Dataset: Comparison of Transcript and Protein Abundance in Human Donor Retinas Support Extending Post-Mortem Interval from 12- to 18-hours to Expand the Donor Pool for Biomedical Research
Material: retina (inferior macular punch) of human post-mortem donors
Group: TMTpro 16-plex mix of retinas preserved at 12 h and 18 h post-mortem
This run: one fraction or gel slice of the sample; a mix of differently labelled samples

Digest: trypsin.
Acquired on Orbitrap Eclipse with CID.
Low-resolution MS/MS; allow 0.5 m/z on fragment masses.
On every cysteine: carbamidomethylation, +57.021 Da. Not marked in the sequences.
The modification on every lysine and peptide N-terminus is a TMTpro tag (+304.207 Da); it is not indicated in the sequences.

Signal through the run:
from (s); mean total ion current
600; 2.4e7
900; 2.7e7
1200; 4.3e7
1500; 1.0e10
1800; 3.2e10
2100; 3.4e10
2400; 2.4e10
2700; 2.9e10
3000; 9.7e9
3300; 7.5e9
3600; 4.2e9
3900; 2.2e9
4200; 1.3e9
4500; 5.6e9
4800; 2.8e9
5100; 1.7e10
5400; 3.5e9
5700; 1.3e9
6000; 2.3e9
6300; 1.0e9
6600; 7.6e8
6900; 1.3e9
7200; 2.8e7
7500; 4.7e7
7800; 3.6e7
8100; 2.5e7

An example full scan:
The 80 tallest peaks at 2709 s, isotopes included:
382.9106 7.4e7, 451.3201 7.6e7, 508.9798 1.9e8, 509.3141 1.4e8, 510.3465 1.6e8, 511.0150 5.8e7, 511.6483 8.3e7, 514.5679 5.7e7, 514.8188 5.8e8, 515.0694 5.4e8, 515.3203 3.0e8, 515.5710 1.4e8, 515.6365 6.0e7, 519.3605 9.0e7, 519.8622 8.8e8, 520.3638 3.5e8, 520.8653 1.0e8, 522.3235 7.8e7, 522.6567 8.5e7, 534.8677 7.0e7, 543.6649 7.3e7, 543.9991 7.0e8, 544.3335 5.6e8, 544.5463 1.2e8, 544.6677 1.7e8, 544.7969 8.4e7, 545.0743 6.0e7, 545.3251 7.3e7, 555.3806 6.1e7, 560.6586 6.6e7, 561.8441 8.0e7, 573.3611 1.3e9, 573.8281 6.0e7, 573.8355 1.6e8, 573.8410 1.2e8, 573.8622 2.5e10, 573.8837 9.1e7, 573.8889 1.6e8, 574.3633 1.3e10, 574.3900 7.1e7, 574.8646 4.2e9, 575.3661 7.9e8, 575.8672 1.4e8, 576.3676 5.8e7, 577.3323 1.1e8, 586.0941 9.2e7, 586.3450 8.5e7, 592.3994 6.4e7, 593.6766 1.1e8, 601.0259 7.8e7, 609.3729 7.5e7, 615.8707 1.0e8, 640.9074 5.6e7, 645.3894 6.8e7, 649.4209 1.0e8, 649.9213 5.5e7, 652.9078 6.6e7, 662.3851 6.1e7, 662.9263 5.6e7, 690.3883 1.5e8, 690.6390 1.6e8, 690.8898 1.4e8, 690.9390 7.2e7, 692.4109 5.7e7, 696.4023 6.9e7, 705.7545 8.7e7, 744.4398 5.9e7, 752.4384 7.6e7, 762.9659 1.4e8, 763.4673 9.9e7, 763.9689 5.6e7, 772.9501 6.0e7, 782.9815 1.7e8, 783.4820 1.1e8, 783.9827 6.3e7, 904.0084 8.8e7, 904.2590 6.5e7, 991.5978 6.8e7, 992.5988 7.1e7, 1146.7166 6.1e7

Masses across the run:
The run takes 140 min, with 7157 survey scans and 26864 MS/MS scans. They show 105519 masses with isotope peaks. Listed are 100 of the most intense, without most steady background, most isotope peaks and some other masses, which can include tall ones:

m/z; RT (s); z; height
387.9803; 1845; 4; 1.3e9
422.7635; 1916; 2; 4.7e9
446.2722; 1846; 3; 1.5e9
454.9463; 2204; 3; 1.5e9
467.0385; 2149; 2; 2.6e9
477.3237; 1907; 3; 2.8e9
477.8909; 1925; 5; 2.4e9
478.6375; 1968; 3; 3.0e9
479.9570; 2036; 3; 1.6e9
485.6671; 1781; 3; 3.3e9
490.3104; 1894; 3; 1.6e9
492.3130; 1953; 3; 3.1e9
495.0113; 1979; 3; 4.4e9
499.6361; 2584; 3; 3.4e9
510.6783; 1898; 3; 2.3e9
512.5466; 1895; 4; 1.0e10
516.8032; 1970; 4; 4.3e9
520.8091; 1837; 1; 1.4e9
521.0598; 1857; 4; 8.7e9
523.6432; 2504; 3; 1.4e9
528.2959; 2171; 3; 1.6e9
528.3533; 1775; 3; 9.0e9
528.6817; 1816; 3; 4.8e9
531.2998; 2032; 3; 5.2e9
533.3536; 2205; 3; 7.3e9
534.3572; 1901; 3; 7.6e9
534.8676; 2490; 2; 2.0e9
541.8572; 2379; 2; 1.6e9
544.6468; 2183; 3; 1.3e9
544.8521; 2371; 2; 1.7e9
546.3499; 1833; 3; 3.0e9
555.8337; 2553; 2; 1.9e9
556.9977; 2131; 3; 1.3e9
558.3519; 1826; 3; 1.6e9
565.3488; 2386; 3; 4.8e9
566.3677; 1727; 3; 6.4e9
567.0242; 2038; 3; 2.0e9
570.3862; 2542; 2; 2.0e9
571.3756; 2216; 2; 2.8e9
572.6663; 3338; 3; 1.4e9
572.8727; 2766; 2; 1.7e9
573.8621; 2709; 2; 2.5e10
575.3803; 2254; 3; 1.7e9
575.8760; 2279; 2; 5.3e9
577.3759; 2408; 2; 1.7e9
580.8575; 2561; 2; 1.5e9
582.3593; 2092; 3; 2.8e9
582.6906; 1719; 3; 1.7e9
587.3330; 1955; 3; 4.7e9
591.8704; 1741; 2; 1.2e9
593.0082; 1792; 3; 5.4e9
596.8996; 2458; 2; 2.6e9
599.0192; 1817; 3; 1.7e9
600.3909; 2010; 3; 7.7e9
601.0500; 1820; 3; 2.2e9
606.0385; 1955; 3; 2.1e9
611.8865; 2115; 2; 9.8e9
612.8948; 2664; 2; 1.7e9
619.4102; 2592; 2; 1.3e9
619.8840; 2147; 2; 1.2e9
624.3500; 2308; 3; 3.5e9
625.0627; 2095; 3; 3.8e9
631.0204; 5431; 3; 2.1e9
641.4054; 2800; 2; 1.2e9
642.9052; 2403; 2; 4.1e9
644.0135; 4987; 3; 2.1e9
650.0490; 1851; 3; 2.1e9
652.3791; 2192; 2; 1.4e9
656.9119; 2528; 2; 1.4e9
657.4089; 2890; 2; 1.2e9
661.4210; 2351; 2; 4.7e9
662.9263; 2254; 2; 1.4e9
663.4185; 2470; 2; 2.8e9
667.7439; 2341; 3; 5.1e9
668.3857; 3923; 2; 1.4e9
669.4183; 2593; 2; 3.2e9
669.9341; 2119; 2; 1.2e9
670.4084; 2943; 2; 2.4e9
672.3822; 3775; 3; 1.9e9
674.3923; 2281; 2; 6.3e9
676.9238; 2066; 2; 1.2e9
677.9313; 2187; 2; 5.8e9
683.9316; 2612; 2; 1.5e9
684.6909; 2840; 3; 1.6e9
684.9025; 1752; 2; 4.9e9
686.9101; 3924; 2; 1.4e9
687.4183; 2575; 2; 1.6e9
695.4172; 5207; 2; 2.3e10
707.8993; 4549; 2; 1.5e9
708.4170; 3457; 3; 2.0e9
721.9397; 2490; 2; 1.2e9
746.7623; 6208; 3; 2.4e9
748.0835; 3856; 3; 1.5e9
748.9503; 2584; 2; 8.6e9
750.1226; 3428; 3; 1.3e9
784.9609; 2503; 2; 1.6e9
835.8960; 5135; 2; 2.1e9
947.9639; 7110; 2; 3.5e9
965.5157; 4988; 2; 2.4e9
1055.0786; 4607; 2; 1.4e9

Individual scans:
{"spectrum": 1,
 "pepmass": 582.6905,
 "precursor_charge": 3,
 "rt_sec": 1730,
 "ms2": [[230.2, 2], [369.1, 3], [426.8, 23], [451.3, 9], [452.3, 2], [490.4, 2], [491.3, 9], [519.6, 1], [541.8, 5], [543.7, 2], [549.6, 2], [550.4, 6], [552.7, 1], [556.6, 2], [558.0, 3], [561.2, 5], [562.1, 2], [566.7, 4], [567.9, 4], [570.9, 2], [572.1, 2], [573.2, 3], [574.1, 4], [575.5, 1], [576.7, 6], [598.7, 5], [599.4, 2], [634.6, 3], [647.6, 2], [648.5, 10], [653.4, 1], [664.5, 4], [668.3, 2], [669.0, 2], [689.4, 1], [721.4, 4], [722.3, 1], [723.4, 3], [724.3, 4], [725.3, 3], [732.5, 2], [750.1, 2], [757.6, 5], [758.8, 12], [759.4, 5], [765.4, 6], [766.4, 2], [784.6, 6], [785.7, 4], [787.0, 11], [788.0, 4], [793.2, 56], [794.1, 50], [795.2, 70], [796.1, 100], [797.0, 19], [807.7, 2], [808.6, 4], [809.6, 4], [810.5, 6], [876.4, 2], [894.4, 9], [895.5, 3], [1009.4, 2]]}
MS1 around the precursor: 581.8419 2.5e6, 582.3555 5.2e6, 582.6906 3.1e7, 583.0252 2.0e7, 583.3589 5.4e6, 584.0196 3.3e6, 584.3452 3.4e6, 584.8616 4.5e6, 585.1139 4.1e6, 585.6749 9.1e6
Proposed sequence: KDETNVK, 0.90
Source protein: Heterogeneous nuclear ribonucleoproteins C1/C2 (HNRNPC, P07910)
Peaks accounted for:
426.8,b2(2+)
451.3,y1
452.3,y1+i
491.3,b3(2+)
541.8,b4(2+)
550.4,y2
598.7,b5(2+)
648.5,b6(2+)
664.5,y3
765.4,y4
766.4,y4+i
894.4,y5
895.5,y5+i

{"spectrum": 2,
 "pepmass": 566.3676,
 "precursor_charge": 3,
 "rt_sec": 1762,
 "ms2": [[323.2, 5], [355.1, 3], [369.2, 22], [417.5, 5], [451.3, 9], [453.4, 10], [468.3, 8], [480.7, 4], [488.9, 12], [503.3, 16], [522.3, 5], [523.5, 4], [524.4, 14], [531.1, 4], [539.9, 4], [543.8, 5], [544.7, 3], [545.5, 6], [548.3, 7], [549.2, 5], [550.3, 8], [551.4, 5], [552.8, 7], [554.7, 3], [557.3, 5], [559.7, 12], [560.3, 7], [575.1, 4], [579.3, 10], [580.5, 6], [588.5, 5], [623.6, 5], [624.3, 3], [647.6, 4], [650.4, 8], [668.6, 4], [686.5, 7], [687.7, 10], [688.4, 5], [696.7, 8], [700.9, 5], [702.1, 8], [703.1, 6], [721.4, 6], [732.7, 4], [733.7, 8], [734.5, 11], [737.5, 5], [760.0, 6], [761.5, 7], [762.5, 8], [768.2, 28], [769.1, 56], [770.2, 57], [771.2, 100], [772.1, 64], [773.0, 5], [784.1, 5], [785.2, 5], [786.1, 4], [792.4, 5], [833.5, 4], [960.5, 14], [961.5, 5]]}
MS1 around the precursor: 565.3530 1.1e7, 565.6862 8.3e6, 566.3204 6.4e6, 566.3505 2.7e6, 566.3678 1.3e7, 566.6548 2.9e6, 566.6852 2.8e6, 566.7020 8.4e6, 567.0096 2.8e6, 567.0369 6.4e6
Proposed sequence: KPAAAAGAK, 0.99
Source protein: Histone H1.4 (H1-4, P10412)
Peaks accounted for:
369.2,b1(2+)
451.3,y1
453.4,b3(2+)
488.9,b4(2+)
522.3,y2
524.4,b5(2+)
559.7,b6(2+)
579.3,y3
650.4,y4
721.4,y5
737.5,b1
792.4,y6
960.5,y8
961.5,y8+i

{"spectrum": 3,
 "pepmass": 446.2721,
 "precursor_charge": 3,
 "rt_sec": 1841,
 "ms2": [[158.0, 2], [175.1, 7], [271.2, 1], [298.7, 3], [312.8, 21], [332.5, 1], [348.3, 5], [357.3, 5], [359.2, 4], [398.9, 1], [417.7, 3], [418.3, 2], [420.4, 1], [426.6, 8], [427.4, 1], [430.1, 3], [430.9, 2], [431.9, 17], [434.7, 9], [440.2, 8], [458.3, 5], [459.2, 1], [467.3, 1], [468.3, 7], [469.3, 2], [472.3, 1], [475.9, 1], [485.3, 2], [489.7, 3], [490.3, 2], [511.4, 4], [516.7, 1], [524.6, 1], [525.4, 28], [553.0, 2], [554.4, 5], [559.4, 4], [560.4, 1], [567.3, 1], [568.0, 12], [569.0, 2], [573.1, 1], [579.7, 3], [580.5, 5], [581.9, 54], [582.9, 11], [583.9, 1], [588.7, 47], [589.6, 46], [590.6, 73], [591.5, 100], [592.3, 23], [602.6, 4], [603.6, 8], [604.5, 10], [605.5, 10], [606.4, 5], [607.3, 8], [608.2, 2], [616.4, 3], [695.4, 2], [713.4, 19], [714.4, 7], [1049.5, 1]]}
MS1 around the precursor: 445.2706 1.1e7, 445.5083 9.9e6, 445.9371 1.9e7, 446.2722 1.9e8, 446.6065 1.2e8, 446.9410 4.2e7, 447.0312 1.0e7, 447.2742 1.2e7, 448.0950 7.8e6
Proposed sequence: YRPGTVALR, 0.99
Source protein: Histone H3.3 (H3-3A, P84243) (or a close relative)
Peaks accounted for:
175.1,y1
312.8,b2(2+)
348.3,y7-H2O(2+)
357.3,y7(2+)
359.2,y3
458.3,y4
459.2,y4+i
468.3,b1
469.3,b1+i
525.4,b7(2+)
559.4,y5
560.4,y5+i
581.9,b8(2+)
607.3,b2-NH3
608.2,b2-NH3+i
616.4,y6
695.4,y7-H2O
713.4,y7
714.4,y7+i

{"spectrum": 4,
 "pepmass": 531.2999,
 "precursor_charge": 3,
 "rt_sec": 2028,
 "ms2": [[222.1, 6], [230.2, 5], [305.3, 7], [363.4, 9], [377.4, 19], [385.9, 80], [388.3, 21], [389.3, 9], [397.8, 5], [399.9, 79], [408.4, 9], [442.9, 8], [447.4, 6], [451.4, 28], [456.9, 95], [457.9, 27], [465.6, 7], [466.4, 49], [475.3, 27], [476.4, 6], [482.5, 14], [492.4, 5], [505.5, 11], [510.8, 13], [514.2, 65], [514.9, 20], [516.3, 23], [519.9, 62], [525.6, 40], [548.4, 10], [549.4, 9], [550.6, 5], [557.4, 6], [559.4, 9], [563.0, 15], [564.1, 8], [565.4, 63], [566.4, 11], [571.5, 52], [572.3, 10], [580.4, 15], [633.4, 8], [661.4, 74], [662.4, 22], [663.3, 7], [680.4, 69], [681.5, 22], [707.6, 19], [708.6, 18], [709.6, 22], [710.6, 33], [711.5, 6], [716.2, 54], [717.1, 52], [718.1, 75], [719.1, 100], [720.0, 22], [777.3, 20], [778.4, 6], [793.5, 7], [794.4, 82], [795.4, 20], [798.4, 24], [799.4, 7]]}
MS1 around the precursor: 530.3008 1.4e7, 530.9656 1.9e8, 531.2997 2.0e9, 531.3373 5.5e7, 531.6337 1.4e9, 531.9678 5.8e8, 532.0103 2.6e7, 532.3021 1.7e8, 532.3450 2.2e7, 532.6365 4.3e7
Proposed sequence: GIWHNDNK, 0.99
Source protein: Creatine kinase B-type (CKB, P12277) (or a close relative)
Peaks accounted for:
397.8,y4(2+)
399.9,b4(2+)
451.4,y1
456.9,b5(2+)
466.4,y5(2+)
475.3,b2
476.4,b2+i
514.2,b6(2+)
525.6,precursor-H2O(3+)
559.4,y6(2+)
565.4,y2
566.4,y2+i
571.5,b7(2+)
633.4,a3
661.4,b3
680.4,y3
681.5,y3+i
777.3,y4-NH3
778.4,y4-NH3+i
794.4,y4
795.4,y4+i
798.4,b4
799.4,b4+i

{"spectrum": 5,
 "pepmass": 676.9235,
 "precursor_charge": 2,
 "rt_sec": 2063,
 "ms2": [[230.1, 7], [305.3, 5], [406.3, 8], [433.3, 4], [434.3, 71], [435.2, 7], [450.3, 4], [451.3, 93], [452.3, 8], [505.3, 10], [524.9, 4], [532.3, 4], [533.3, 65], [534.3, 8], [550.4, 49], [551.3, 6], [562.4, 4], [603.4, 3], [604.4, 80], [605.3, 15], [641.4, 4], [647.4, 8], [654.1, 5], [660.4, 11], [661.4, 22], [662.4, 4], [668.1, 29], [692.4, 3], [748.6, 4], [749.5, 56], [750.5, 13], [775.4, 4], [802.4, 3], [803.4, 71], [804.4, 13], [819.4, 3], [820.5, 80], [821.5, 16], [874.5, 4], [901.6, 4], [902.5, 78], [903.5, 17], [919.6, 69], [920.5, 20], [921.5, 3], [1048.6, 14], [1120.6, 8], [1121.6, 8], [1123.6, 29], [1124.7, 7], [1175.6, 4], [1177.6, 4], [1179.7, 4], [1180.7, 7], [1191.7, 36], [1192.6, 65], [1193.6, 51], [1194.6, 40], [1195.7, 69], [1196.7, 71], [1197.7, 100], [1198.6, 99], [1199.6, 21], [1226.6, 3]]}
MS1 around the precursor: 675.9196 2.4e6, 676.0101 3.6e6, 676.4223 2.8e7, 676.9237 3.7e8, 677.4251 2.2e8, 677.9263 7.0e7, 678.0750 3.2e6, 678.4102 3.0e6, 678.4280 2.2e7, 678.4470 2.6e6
Proposed sequence: EVAAQVK, 0.95
Source protein: Parkinson disease protein 7 (PARK7, Q99497)
Peaks accounted for:
406.3,a1
433.3,y1-H2O
434.3,b1
435.2,b1+i
451.3,y1
452.3,y1+i
505.3,a2
532.3,y2-H2O
533.3,b2
534.3,b2+i
550.4,y2
551.3,y2+i
604.4,b3
605.3,b3+i
647.4,a4
660.4,y3-H2O
661.4,y3-NH3
662.4,y3-NH3+i
668.1,precursor-H2O(2+)
749.5,y4
750.5,y4+i
775.4,a5
802.4,y5-H2O
803.4,b5
804.4,b5+i
820.5,y5
821.5,y5+i
874.5,a6
901.6,y6-H2O
902.5,b6
903.5,b6+i
919.6,y6
920.5,y6+i

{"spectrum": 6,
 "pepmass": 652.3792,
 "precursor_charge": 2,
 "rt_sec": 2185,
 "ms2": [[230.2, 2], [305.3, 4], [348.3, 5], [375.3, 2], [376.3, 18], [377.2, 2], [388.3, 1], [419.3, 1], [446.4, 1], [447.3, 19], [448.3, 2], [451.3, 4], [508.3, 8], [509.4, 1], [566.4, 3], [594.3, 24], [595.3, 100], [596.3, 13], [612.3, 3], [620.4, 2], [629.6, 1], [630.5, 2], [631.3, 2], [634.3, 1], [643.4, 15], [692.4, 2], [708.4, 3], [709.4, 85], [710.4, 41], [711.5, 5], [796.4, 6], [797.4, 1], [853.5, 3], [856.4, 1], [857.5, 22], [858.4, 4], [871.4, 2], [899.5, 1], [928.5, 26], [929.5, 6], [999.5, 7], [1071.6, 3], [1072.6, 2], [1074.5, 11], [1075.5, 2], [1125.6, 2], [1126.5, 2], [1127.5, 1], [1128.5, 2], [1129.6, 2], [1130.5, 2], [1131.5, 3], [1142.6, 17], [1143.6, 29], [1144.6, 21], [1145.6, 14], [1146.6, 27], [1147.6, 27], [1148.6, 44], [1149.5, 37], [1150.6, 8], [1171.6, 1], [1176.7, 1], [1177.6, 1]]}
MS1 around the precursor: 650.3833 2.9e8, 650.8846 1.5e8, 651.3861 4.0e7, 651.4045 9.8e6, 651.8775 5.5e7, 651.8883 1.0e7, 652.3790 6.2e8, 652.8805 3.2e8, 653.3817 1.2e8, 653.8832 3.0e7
Proposed sequence: AAFN(+0.98)SGK, 0.99
Source protein: Glyceraldehyde-3-phosphate dehydrogenase (GAPDH, P04406)
Peaks accounted for:
348.3,a1
376.3,b1
377.2,b1+i
419.3,a2
447.3,b2
448.3,b2+i
451.3,y1
508.3,y2
509.4,y2+i
566.4,a3
594.3,b3
595.3,y3
596.3,y3+i
643.4,precursor-H2O(2+)
709.4,b4
710.4,y4
711.5,y4+i
796.4,b5
797.4,b5+i
853.5,b6
857.5,y5
858.4,y5+i
928.5,y6
929.5,y6+i

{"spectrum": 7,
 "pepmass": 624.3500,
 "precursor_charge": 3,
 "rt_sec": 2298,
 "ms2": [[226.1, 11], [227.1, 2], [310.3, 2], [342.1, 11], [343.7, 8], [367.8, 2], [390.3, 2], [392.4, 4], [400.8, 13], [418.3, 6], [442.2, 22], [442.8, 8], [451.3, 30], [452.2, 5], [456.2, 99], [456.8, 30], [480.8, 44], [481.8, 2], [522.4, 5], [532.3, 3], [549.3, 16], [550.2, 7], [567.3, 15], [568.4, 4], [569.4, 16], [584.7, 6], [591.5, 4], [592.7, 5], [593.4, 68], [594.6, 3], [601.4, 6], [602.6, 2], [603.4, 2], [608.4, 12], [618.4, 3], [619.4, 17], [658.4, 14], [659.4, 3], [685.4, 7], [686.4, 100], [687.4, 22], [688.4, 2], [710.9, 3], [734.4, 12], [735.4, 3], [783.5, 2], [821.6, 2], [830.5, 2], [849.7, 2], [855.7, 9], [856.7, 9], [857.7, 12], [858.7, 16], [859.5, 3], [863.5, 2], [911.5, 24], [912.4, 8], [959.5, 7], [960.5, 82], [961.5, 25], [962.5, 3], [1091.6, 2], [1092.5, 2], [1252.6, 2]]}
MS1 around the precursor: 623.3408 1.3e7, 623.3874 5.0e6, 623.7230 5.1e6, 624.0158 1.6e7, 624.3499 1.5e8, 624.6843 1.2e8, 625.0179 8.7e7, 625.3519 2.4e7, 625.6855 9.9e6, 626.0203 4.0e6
Proposed sequence: LMHPQPEDPAK, 0.99
Source protein: S-arrestin (SAG, P10523)
Peaks accounted for:
226.1,y1(2+)
310.3,y3(2+)
343.7,b3(2+)
390.3,a1
392.4,b4(2+)
418.3,b1
451.3,y1
452.2,y1+i
456.2,b5(2+)
480.8,y6(2+)
522.4,y2
549.3,b2
550.2,b2+i
569.4,b7(2+)
593.4,y8(2+)
601.4,y3-H2O
602.6,y3-H2O+i
619.4,y3
658.4,a3
686.4,b3
687.4,b3+i
710.9,b10(2+)
734.4,y4
735.4,y4+i
783.5,b4
863.5,y5
911.5,b5
912.4,b5+i
960.5,y6
961.5,y6+i
1252.6,b8

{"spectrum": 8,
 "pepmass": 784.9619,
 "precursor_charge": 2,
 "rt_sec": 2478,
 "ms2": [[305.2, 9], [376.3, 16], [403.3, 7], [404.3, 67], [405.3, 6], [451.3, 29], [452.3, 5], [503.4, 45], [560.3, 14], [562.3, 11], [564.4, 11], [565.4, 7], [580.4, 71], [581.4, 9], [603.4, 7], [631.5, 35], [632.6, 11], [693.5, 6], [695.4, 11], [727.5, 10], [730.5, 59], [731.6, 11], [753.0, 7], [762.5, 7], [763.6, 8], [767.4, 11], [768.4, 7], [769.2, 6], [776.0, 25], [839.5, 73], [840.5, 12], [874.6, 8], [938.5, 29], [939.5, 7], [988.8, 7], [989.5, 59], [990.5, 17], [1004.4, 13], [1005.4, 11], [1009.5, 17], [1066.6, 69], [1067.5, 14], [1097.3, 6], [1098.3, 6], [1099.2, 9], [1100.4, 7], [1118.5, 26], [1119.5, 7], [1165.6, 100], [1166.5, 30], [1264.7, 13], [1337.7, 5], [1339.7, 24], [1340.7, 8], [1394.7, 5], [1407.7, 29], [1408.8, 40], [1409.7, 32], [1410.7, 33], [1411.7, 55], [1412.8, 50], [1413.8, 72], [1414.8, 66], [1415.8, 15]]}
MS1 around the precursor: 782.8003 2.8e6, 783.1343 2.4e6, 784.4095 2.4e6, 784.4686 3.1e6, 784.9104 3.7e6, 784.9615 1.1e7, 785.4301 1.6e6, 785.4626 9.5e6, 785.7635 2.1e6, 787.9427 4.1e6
Proposed sequence: VVGAVGSDEK, 0.99
Source protein: Prostaglandin reductase 1 (PTGR1, Q14914)
Peaks accounted for:
376.3,a1
404.3,b1
405.3,b1+i
451.3,y1
452.3,y1+i
503.4,b2
560.3,b3
562.3,y2-H2O
580.4,y2
581.4,y2+i
603.4,a4
631.5,b4
632.6,b4+i
695.4,y3
730.5,b5
731.6,b5+i
776.0,precursor-H2O(2+)
839.5,y5
840.5,y5+i
874.6,b7
938.5,y6
939.5,y6+i
989.5,b8
990.5,b8+i
1009.5,y7
1066.6,y8
1067.5,y8+i
1118.5,b9
1119.5,b9+i
1165.6,y9
1166.5,y9+i

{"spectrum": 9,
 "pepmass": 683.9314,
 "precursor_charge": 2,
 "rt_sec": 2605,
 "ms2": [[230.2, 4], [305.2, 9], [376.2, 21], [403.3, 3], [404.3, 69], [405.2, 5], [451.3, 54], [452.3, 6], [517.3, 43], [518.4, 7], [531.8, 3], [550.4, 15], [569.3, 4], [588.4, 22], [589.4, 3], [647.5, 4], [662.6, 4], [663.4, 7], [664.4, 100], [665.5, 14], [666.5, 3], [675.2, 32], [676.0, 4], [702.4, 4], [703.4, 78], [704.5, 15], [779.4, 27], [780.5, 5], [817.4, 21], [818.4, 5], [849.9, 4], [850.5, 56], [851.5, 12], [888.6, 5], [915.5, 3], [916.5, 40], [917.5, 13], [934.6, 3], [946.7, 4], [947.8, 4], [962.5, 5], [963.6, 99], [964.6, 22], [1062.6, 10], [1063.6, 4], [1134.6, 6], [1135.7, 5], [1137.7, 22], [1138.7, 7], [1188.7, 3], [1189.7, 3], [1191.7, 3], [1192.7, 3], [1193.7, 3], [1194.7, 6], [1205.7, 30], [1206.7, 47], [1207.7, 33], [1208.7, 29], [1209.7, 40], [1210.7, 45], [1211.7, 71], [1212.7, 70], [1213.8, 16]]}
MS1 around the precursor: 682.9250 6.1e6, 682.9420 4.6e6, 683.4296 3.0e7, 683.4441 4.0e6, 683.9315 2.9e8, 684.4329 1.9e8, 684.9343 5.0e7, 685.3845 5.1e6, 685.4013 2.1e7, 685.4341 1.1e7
Proposed sequence: VIADNVK, 0.99
Source protein: Triosephosphate isomerase (TPI1, P60174)
Peaks accounted for:
376.2,a1
404.3,b1
405.2,b1+i
451.3,y1
452.3,y1+i
517.3,b2
518.4,b2+i
550.4,y2
588.4,b3
589.4,b3+i
647.5,y3-NH3
664.4,y3
665.5,y3+i
675.2,precursor-H2O(2+)
703.4,b4
704.5,b4+i
779.4,y4
780.5,y4+i
817.4,b5
818.4,b5+i
850.5,y5
851.5,y5+i
888.6,a6
916.5,b6
917.5,b6+i
963.6,y6
964.6,y6+i

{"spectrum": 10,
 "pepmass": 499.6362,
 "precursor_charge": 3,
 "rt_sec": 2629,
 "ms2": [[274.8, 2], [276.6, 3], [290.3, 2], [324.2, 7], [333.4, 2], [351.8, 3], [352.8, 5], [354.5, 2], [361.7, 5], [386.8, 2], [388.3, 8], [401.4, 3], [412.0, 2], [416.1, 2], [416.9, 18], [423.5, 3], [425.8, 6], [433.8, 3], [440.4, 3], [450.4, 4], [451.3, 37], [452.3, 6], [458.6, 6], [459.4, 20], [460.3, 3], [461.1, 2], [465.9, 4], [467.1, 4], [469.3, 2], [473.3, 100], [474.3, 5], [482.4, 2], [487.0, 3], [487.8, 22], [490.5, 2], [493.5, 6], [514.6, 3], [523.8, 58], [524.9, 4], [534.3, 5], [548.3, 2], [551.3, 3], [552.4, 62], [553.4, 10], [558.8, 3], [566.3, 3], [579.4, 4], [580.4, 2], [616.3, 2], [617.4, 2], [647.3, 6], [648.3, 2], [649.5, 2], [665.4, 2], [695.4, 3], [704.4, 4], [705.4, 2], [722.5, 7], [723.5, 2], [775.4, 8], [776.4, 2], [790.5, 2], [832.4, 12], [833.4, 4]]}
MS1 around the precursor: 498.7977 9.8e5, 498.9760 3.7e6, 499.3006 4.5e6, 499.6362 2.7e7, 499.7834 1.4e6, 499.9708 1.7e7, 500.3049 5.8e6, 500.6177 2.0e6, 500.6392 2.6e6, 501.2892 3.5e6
Proposed sequence: DNIQGITK, 0.99
Source protein: Histone H4 (H4C1, P62805) (or a close relative)
Peaks accounted for:
361.7,y4(2+)
416.9,b5(2+) or y5-H2O(2+)
425.8,y5(2+)
451.3,y1
452.3,y1+i
473.3,b6(2+)
523.8,b7(2+)
534.3,b2
552.4,y2
553.4,y2+i
647.3,b3
648.3,b3+i
722.5,y4
723.5,y4+i
775.4,b4
776.4,b4+i
832.4,b5
833.4,b5+i

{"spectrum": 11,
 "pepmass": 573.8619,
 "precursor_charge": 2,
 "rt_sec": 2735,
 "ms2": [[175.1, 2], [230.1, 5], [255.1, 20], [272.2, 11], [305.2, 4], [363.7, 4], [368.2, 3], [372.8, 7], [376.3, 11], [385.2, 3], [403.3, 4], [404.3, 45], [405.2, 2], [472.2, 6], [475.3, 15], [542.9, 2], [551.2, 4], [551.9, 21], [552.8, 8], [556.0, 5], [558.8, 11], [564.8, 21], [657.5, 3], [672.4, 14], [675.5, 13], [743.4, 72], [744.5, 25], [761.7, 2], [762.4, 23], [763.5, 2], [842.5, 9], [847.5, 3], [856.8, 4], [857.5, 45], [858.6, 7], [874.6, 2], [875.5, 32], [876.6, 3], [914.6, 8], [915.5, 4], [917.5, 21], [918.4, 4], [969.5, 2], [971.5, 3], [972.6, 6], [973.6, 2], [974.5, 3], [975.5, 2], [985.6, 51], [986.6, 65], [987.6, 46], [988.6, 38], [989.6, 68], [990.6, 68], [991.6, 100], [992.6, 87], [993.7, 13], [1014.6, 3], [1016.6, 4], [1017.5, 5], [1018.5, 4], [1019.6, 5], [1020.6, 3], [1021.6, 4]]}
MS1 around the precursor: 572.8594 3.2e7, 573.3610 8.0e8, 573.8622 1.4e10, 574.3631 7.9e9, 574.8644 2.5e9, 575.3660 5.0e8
Proposed sequence: VATVSLPR, 0.99
Source protein: Trypsin (P00761, Sus scrofa), a common contaminant
Peaks accounted for:
175.1,y1
255.1,y2-NH3
272.2,y2
368.2,y3-NH3
376.3,a1
385.2,y3
404.3,b1
405.2,b1+i
472.2,y4
475.3,b2
564.8,precursor-H2O(2+)
657.5,b4-H2O
672.4,y6
675.5,b4
743.4,y7
762.4,b5
763.5,b5+i
857.5,b6-H2O
858.6,b6-H2O+i
875.5,b6
876.6,b6+i
972.6,b7
973.6,b7+i

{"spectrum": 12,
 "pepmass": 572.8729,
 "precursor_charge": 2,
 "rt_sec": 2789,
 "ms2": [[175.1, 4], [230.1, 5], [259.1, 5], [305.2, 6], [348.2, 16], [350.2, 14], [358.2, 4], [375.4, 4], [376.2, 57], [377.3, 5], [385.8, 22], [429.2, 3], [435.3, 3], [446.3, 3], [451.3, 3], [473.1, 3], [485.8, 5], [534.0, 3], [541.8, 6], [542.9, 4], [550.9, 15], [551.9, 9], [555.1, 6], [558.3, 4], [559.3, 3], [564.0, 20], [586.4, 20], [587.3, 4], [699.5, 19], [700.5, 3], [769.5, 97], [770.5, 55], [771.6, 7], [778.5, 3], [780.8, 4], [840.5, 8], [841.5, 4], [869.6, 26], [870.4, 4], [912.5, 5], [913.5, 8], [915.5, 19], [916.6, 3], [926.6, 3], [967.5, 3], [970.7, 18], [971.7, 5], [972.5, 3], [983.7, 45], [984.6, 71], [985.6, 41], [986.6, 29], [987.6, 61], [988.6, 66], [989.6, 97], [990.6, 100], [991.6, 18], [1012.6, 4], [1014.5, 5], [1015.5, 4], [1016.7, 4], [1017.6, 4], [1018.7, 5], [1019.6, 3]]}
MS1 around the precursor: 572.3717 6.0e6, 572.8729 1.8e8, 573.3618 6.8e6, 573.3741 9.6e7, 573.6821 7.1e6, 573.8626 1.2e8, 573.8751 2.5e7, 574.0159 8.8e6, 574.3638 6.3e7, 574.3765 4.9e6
Proposed sequence: APIIAVTR, 0.99
Source protein: Pyruvate kinase PKM (PKM, P14618)
Peaks accounted for:
175.1,y1
259.1,y2-NH3
348.2,a1
358.2,y3-NH3
375.4,y3
376.2,b1
377.3,b1+i
429.2,y4-NH3
446.3,y4
558.3,a3
564.0,precursor-H2O(2+)
586.4,b3
587.3,b3+i
699.5,b4
700.5,b4+i
769.5,y7
869.6,b6
870.4,b6+i
970.7,b7
971.7,b7+i

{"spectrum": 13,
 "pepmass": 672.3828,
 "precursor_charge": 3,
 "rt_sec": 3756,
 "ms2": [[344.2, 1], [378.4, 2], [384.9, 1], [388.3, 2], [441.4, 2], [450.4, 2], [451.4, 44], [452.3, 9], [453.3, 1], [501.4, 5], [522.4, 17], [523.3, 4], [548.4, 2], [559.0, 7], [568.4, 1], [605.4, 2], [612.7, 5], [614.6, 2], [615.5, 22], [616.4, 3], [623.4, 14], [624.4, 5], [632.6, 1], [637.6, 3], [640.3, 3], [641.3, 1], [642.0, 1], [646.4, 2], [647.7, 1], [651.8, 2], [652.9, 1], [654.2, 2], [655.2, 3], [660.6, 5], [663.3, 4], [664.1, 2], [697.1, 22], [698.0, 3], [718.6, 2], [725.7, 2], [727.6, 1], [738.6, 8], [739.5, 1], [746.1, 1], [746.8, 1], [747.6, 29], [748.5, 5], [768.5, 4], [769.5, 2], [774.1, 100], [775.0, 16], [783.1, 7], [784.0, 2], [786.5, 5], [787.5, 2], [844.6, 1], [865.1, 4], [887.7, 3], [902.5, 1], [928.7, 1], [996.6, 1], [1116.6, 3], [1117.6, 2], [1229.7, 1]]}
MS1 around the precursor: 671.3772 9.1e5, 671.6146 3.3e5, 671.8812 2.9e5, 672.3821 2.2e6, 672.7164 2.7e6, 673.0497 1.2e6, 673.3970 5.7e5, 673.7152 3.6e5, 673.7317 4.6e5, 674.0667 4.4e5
Proposed sequence: GNPTVEVDLYTAK, 0.99
Source protein: Gamma-enolase (ENO2, P09104)
Peaks accounted for:
451.4,y1
452.3,y1+i
501.4,b7(2+)
522.4,y2
523.3,y2+i
559.0,b8(2+)
615.5,b9(2+)
623.4,y3
624.4,y3+i
646.4,a4
697.1,b10(2+)
738.6,b11-H2O(2+)
747.6,b11(2+)
768.5,y4-H2O
774.1,b12-H2O(2+)
783.1,b12(2+)
786.5,y4
787.5,y4+i
902.5,b6
1116.6,b8
1117.6,b8+i
1229.7,b9

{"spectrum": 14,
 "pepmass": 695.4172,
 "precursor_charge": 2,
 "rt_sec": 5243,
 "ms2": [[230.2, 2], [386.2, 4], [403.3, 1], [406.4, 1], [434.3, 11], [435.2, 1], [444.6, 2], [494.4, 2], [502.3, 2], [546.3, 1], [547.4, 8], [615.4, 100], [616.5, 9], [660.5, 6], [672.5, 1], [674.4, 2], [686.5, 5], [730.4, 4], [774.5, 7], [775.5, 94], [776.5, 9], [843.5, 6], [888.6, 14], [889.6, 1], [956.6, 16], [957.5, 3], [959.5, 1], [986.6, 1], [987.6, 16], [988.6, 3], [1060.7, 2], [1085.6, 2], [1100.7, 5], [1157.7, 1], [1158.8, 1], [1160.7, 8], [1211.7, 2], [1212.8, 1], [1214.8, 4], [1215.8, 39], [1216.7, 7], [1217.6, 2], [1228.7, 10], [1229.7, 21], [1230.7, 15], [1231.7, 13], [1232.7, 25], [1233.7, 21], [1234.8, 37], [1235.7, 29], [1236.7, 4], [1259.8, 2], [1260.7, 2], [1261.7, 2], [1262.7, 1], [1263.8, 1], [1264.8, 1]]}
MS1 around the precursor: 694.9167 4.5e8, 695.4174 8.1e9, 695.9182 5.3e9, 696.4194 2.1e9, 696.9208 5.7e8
Proposed sequence: EIIDLVLDR, 0.99
Source protein: Tubulin alpha-1A chain (TUBA1A, Q71U36) (or a close relative)
Peaks accounted for:
386.2,y3-NH3
434.3,b1
435.2,b1+i
547.4,b2
615.4,y5
616.5,y5+i
660.5,b3
686.5,precursor-H2O(2+)
730.4,y6
775.5,b4
776.5,b4+i
843.5,y7
888.6,b5
889.6,b5+i
956.6,y8
957.5,y8+i
987.6,b6
988.6,b6+i
1100.7,b7
1215.8,b8
1216.7,b8+i

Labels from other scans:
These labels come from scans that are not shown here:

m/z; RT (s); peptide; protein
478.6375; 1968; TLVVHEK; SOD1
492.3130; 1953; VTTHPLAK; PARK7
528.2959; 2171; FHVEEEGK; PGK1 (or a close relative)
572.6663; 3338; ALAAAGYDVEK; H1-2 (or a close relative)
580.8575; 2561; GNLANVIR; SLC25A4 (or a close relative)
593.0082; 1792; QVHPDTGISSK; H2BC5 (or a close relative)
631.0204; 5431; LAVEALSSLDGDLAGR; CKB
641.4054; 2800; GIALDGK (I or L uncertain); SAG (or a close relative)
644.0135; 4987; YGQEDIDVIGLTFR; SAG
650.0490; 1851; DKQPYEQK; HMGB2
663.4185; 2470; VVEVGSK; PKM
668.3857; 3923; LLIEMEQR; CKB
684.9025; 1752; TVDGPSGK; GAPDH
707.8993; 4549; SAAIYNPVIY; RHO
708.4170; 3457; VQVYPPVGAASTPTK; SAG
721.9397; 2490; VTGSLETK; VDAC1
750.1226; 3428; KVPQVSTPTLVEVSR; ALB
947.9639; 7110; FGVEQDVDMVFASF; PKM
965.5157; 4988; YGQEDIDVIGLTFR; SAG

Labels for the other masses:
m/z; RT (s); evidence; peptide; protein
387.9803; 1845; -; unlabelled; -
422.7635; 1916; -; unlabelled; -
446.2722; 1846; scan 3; YRPGTVALR; H3-3A (or a close relative)
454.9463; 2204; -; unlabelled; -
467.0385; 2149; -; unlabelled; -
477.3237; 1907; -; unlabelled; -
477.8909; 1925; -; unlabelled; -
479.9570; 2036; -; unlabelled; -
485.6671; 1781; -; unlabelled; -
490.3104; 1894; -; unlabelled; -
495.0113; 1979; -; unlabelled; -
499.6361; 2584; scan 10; DNIQGITK; H4C1 (or a close relative)
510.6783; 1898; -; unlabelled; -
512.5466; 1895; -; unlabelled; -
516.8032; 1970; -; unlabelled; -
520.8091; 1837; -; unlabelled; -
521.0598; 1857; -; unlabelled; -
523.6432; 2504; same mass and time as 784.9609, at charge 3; VVGAVGSDEK; PTGR1
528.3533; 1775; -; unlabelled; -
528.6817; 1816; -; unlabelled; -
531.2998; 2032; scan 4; GIWHNDNK; CKB (or a close relative)
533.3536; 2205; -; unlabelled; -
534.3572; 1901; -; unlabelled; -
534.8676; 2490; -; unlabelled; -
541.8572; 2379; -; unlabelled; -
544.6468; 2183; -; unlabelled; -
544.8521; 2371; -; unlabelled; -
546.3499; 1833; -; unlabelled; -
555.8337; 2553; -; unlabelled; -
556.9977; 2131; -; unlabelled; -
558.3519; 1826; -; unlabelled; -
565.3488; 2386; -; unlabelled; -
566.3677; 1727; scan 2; KPAAAAGAK; H1-4
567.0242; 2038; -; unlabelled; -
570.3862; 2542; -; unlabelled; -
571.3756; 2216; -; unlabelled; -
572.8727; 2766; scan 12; APIIAVTR; PKM
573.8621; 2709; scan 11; VATVSLPR; Trypsin (P00761) of Sus scrofa, a contaminant
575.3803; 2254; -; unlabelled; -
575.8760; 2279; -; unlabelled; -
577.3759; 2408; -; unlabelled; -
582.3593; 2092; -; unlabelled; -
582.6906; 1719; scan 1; KDETNVK; HNRNPC
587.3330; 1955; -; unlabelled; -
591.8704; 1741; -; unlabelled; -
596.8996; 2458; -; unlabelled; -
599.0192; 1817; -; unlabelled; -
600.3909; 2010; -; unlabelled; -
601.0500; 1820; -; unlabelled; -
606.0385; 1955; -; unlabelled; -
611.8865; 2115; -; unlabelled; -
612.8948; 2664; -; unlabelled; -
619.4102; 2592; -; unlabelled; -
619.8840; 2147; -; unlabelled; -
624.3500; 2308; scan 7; LMHPQPEDPAK; SAG
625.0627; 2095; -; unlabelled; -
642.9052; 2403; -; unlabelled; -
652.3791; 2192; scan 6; AAFN(+0.98)SGK; GAPDH
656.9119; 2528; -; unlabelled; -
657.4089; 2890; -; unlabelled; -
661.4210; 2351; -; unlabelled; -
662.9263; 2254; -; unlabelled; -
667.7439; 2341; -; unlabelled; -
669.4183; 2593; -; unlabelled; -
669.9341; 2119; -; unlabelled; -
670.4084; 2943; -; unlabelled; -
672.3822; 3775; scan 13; GNPTVEVDLYTAK; ENO2
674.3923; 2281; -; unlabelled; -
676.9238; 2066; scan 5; EVAAQVK; PARK7
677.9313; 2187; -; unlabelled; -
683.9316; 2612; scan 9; VIADNVK; TPI1
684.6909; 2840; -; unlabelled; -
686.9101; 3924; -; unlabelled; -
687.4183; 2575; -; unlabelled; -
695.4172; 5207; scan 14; EIIDLVLDR; TUBA1A (or a close relative)
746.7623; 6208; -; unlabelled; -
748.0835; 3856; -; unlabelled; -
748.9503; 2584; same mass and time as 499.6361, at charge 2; DNIQGITK; H4C1 (or a close relative)
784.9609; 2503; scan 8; VVGAVGSDEK; PTGR1
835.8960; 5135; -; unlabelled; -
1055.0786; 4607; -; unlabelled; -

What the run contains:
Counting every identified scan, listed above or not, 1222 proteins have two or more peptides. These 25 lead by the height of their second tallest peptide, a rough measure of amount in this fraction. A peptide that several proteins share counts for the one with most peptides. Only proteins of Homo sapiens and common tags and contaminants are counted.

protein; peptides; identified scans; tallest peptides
Glyceraldehyde-3-phosphate dehydrogenase (GAPDH, P04406); 27; 49; 4.9e9 3.6e9 1.4e9
Histone H4 (H4C1, P62805); 6; 13; 5.7e9 3.4e9 5.5e7
Tubulin alpha-1A chain (TUBA1A, Q71U36) (or a close relative); 29; 114; 2.3e10 2.9e9 9.0e8
Pyruvate kinase PKM (PKM, P14618); 27; 139; 3.5e9 2.8e9 1.7e9
S-arrestin (SAG, P10523); 24; 89; 3.5e9 2.4e9 2.0e9
Creatine kinase B-type (CKB, P12277); 16; 57; 5.2e9 2.1e9 1.4e9
Gamma-enolase (ENO2, P09104); 24; 100; 5.8e9 1.9e9 1.7e8
Albumin (ALB, P02768); 30; 38; 1.5e9 1.3e9 1.2e9
Parkinson disease protein 7 (PARK7, Q99497); 6; 7; 3.1e9 1.2e9 1.3e8
Phosphoglycerate kinase 1 (PGK1, P00558); 16; 20; 1.6e9 1.1e9 4.3e8
Histone H2AX (H2AX, P16104); 7; 11; 7.0e9 9.6e8 2.9e7
ADP/ATP translocase 1 (SLC25A4, P12235); 6; 7; 1.5e9 8.8e8 2.4e8
Isoform 2 of Heterogeneous nuclear ribonucleoprotein D0 (HNRNPD, Q14103-2); 4; 7; 1.2e9 8.4e8 1.3e7
Tubulin beta-4B chain (TUBB4B, P68371); 23; 57; 9.3e8 7.6e8 3.5e8
Triosephosphate isomerase (TPI1, P60174); 10; 14; 1.5e9 7.6e8 2.2e8
Peroxiredoxin-1 (PRDX1, Q06830); 7; 10; 7.7e8 7.4e8 2.3e8
Histone H3.3 (H3-3A, P84243) (or a close relative); 5; 5; 1.5e9 7.2e8 3.8e8
Vimentin (VIM, P08670); 18; 31; 8.3e8 7.0e8 6.1e8
Hemoglobin subunit beta (HBB, P68871); 4; 5; 8.8e8 6.9e8 2.9e7
High mobility group protein B2 (HMGB2, P26583); 9; 10; 2.1e9 6.8e8 2.3e8
Non-selective voltage-gated ion channel VDAC2 (VDAC2, P45880); 10; 12; 1.0e9 6.6e8 1.0e8
Trypsin (P00761, Sus scrofa), a common contaminant; 4; 9; 2.5e10 6.1e8 9.2e7
Brain acid soluble protein 1 (BASP1, P80723); 7; 9; 1.1e9 5.9e8 2.9e8
Retinol-binding protein 3 (RBP3, P10745); 24; 35; 6.2e8 5.8e8 5.7e8
Cellular retinoic acid-binding protein 1 (CRABP1, P29762); 9; 40; 7.3e8 5.7e8 3.0e8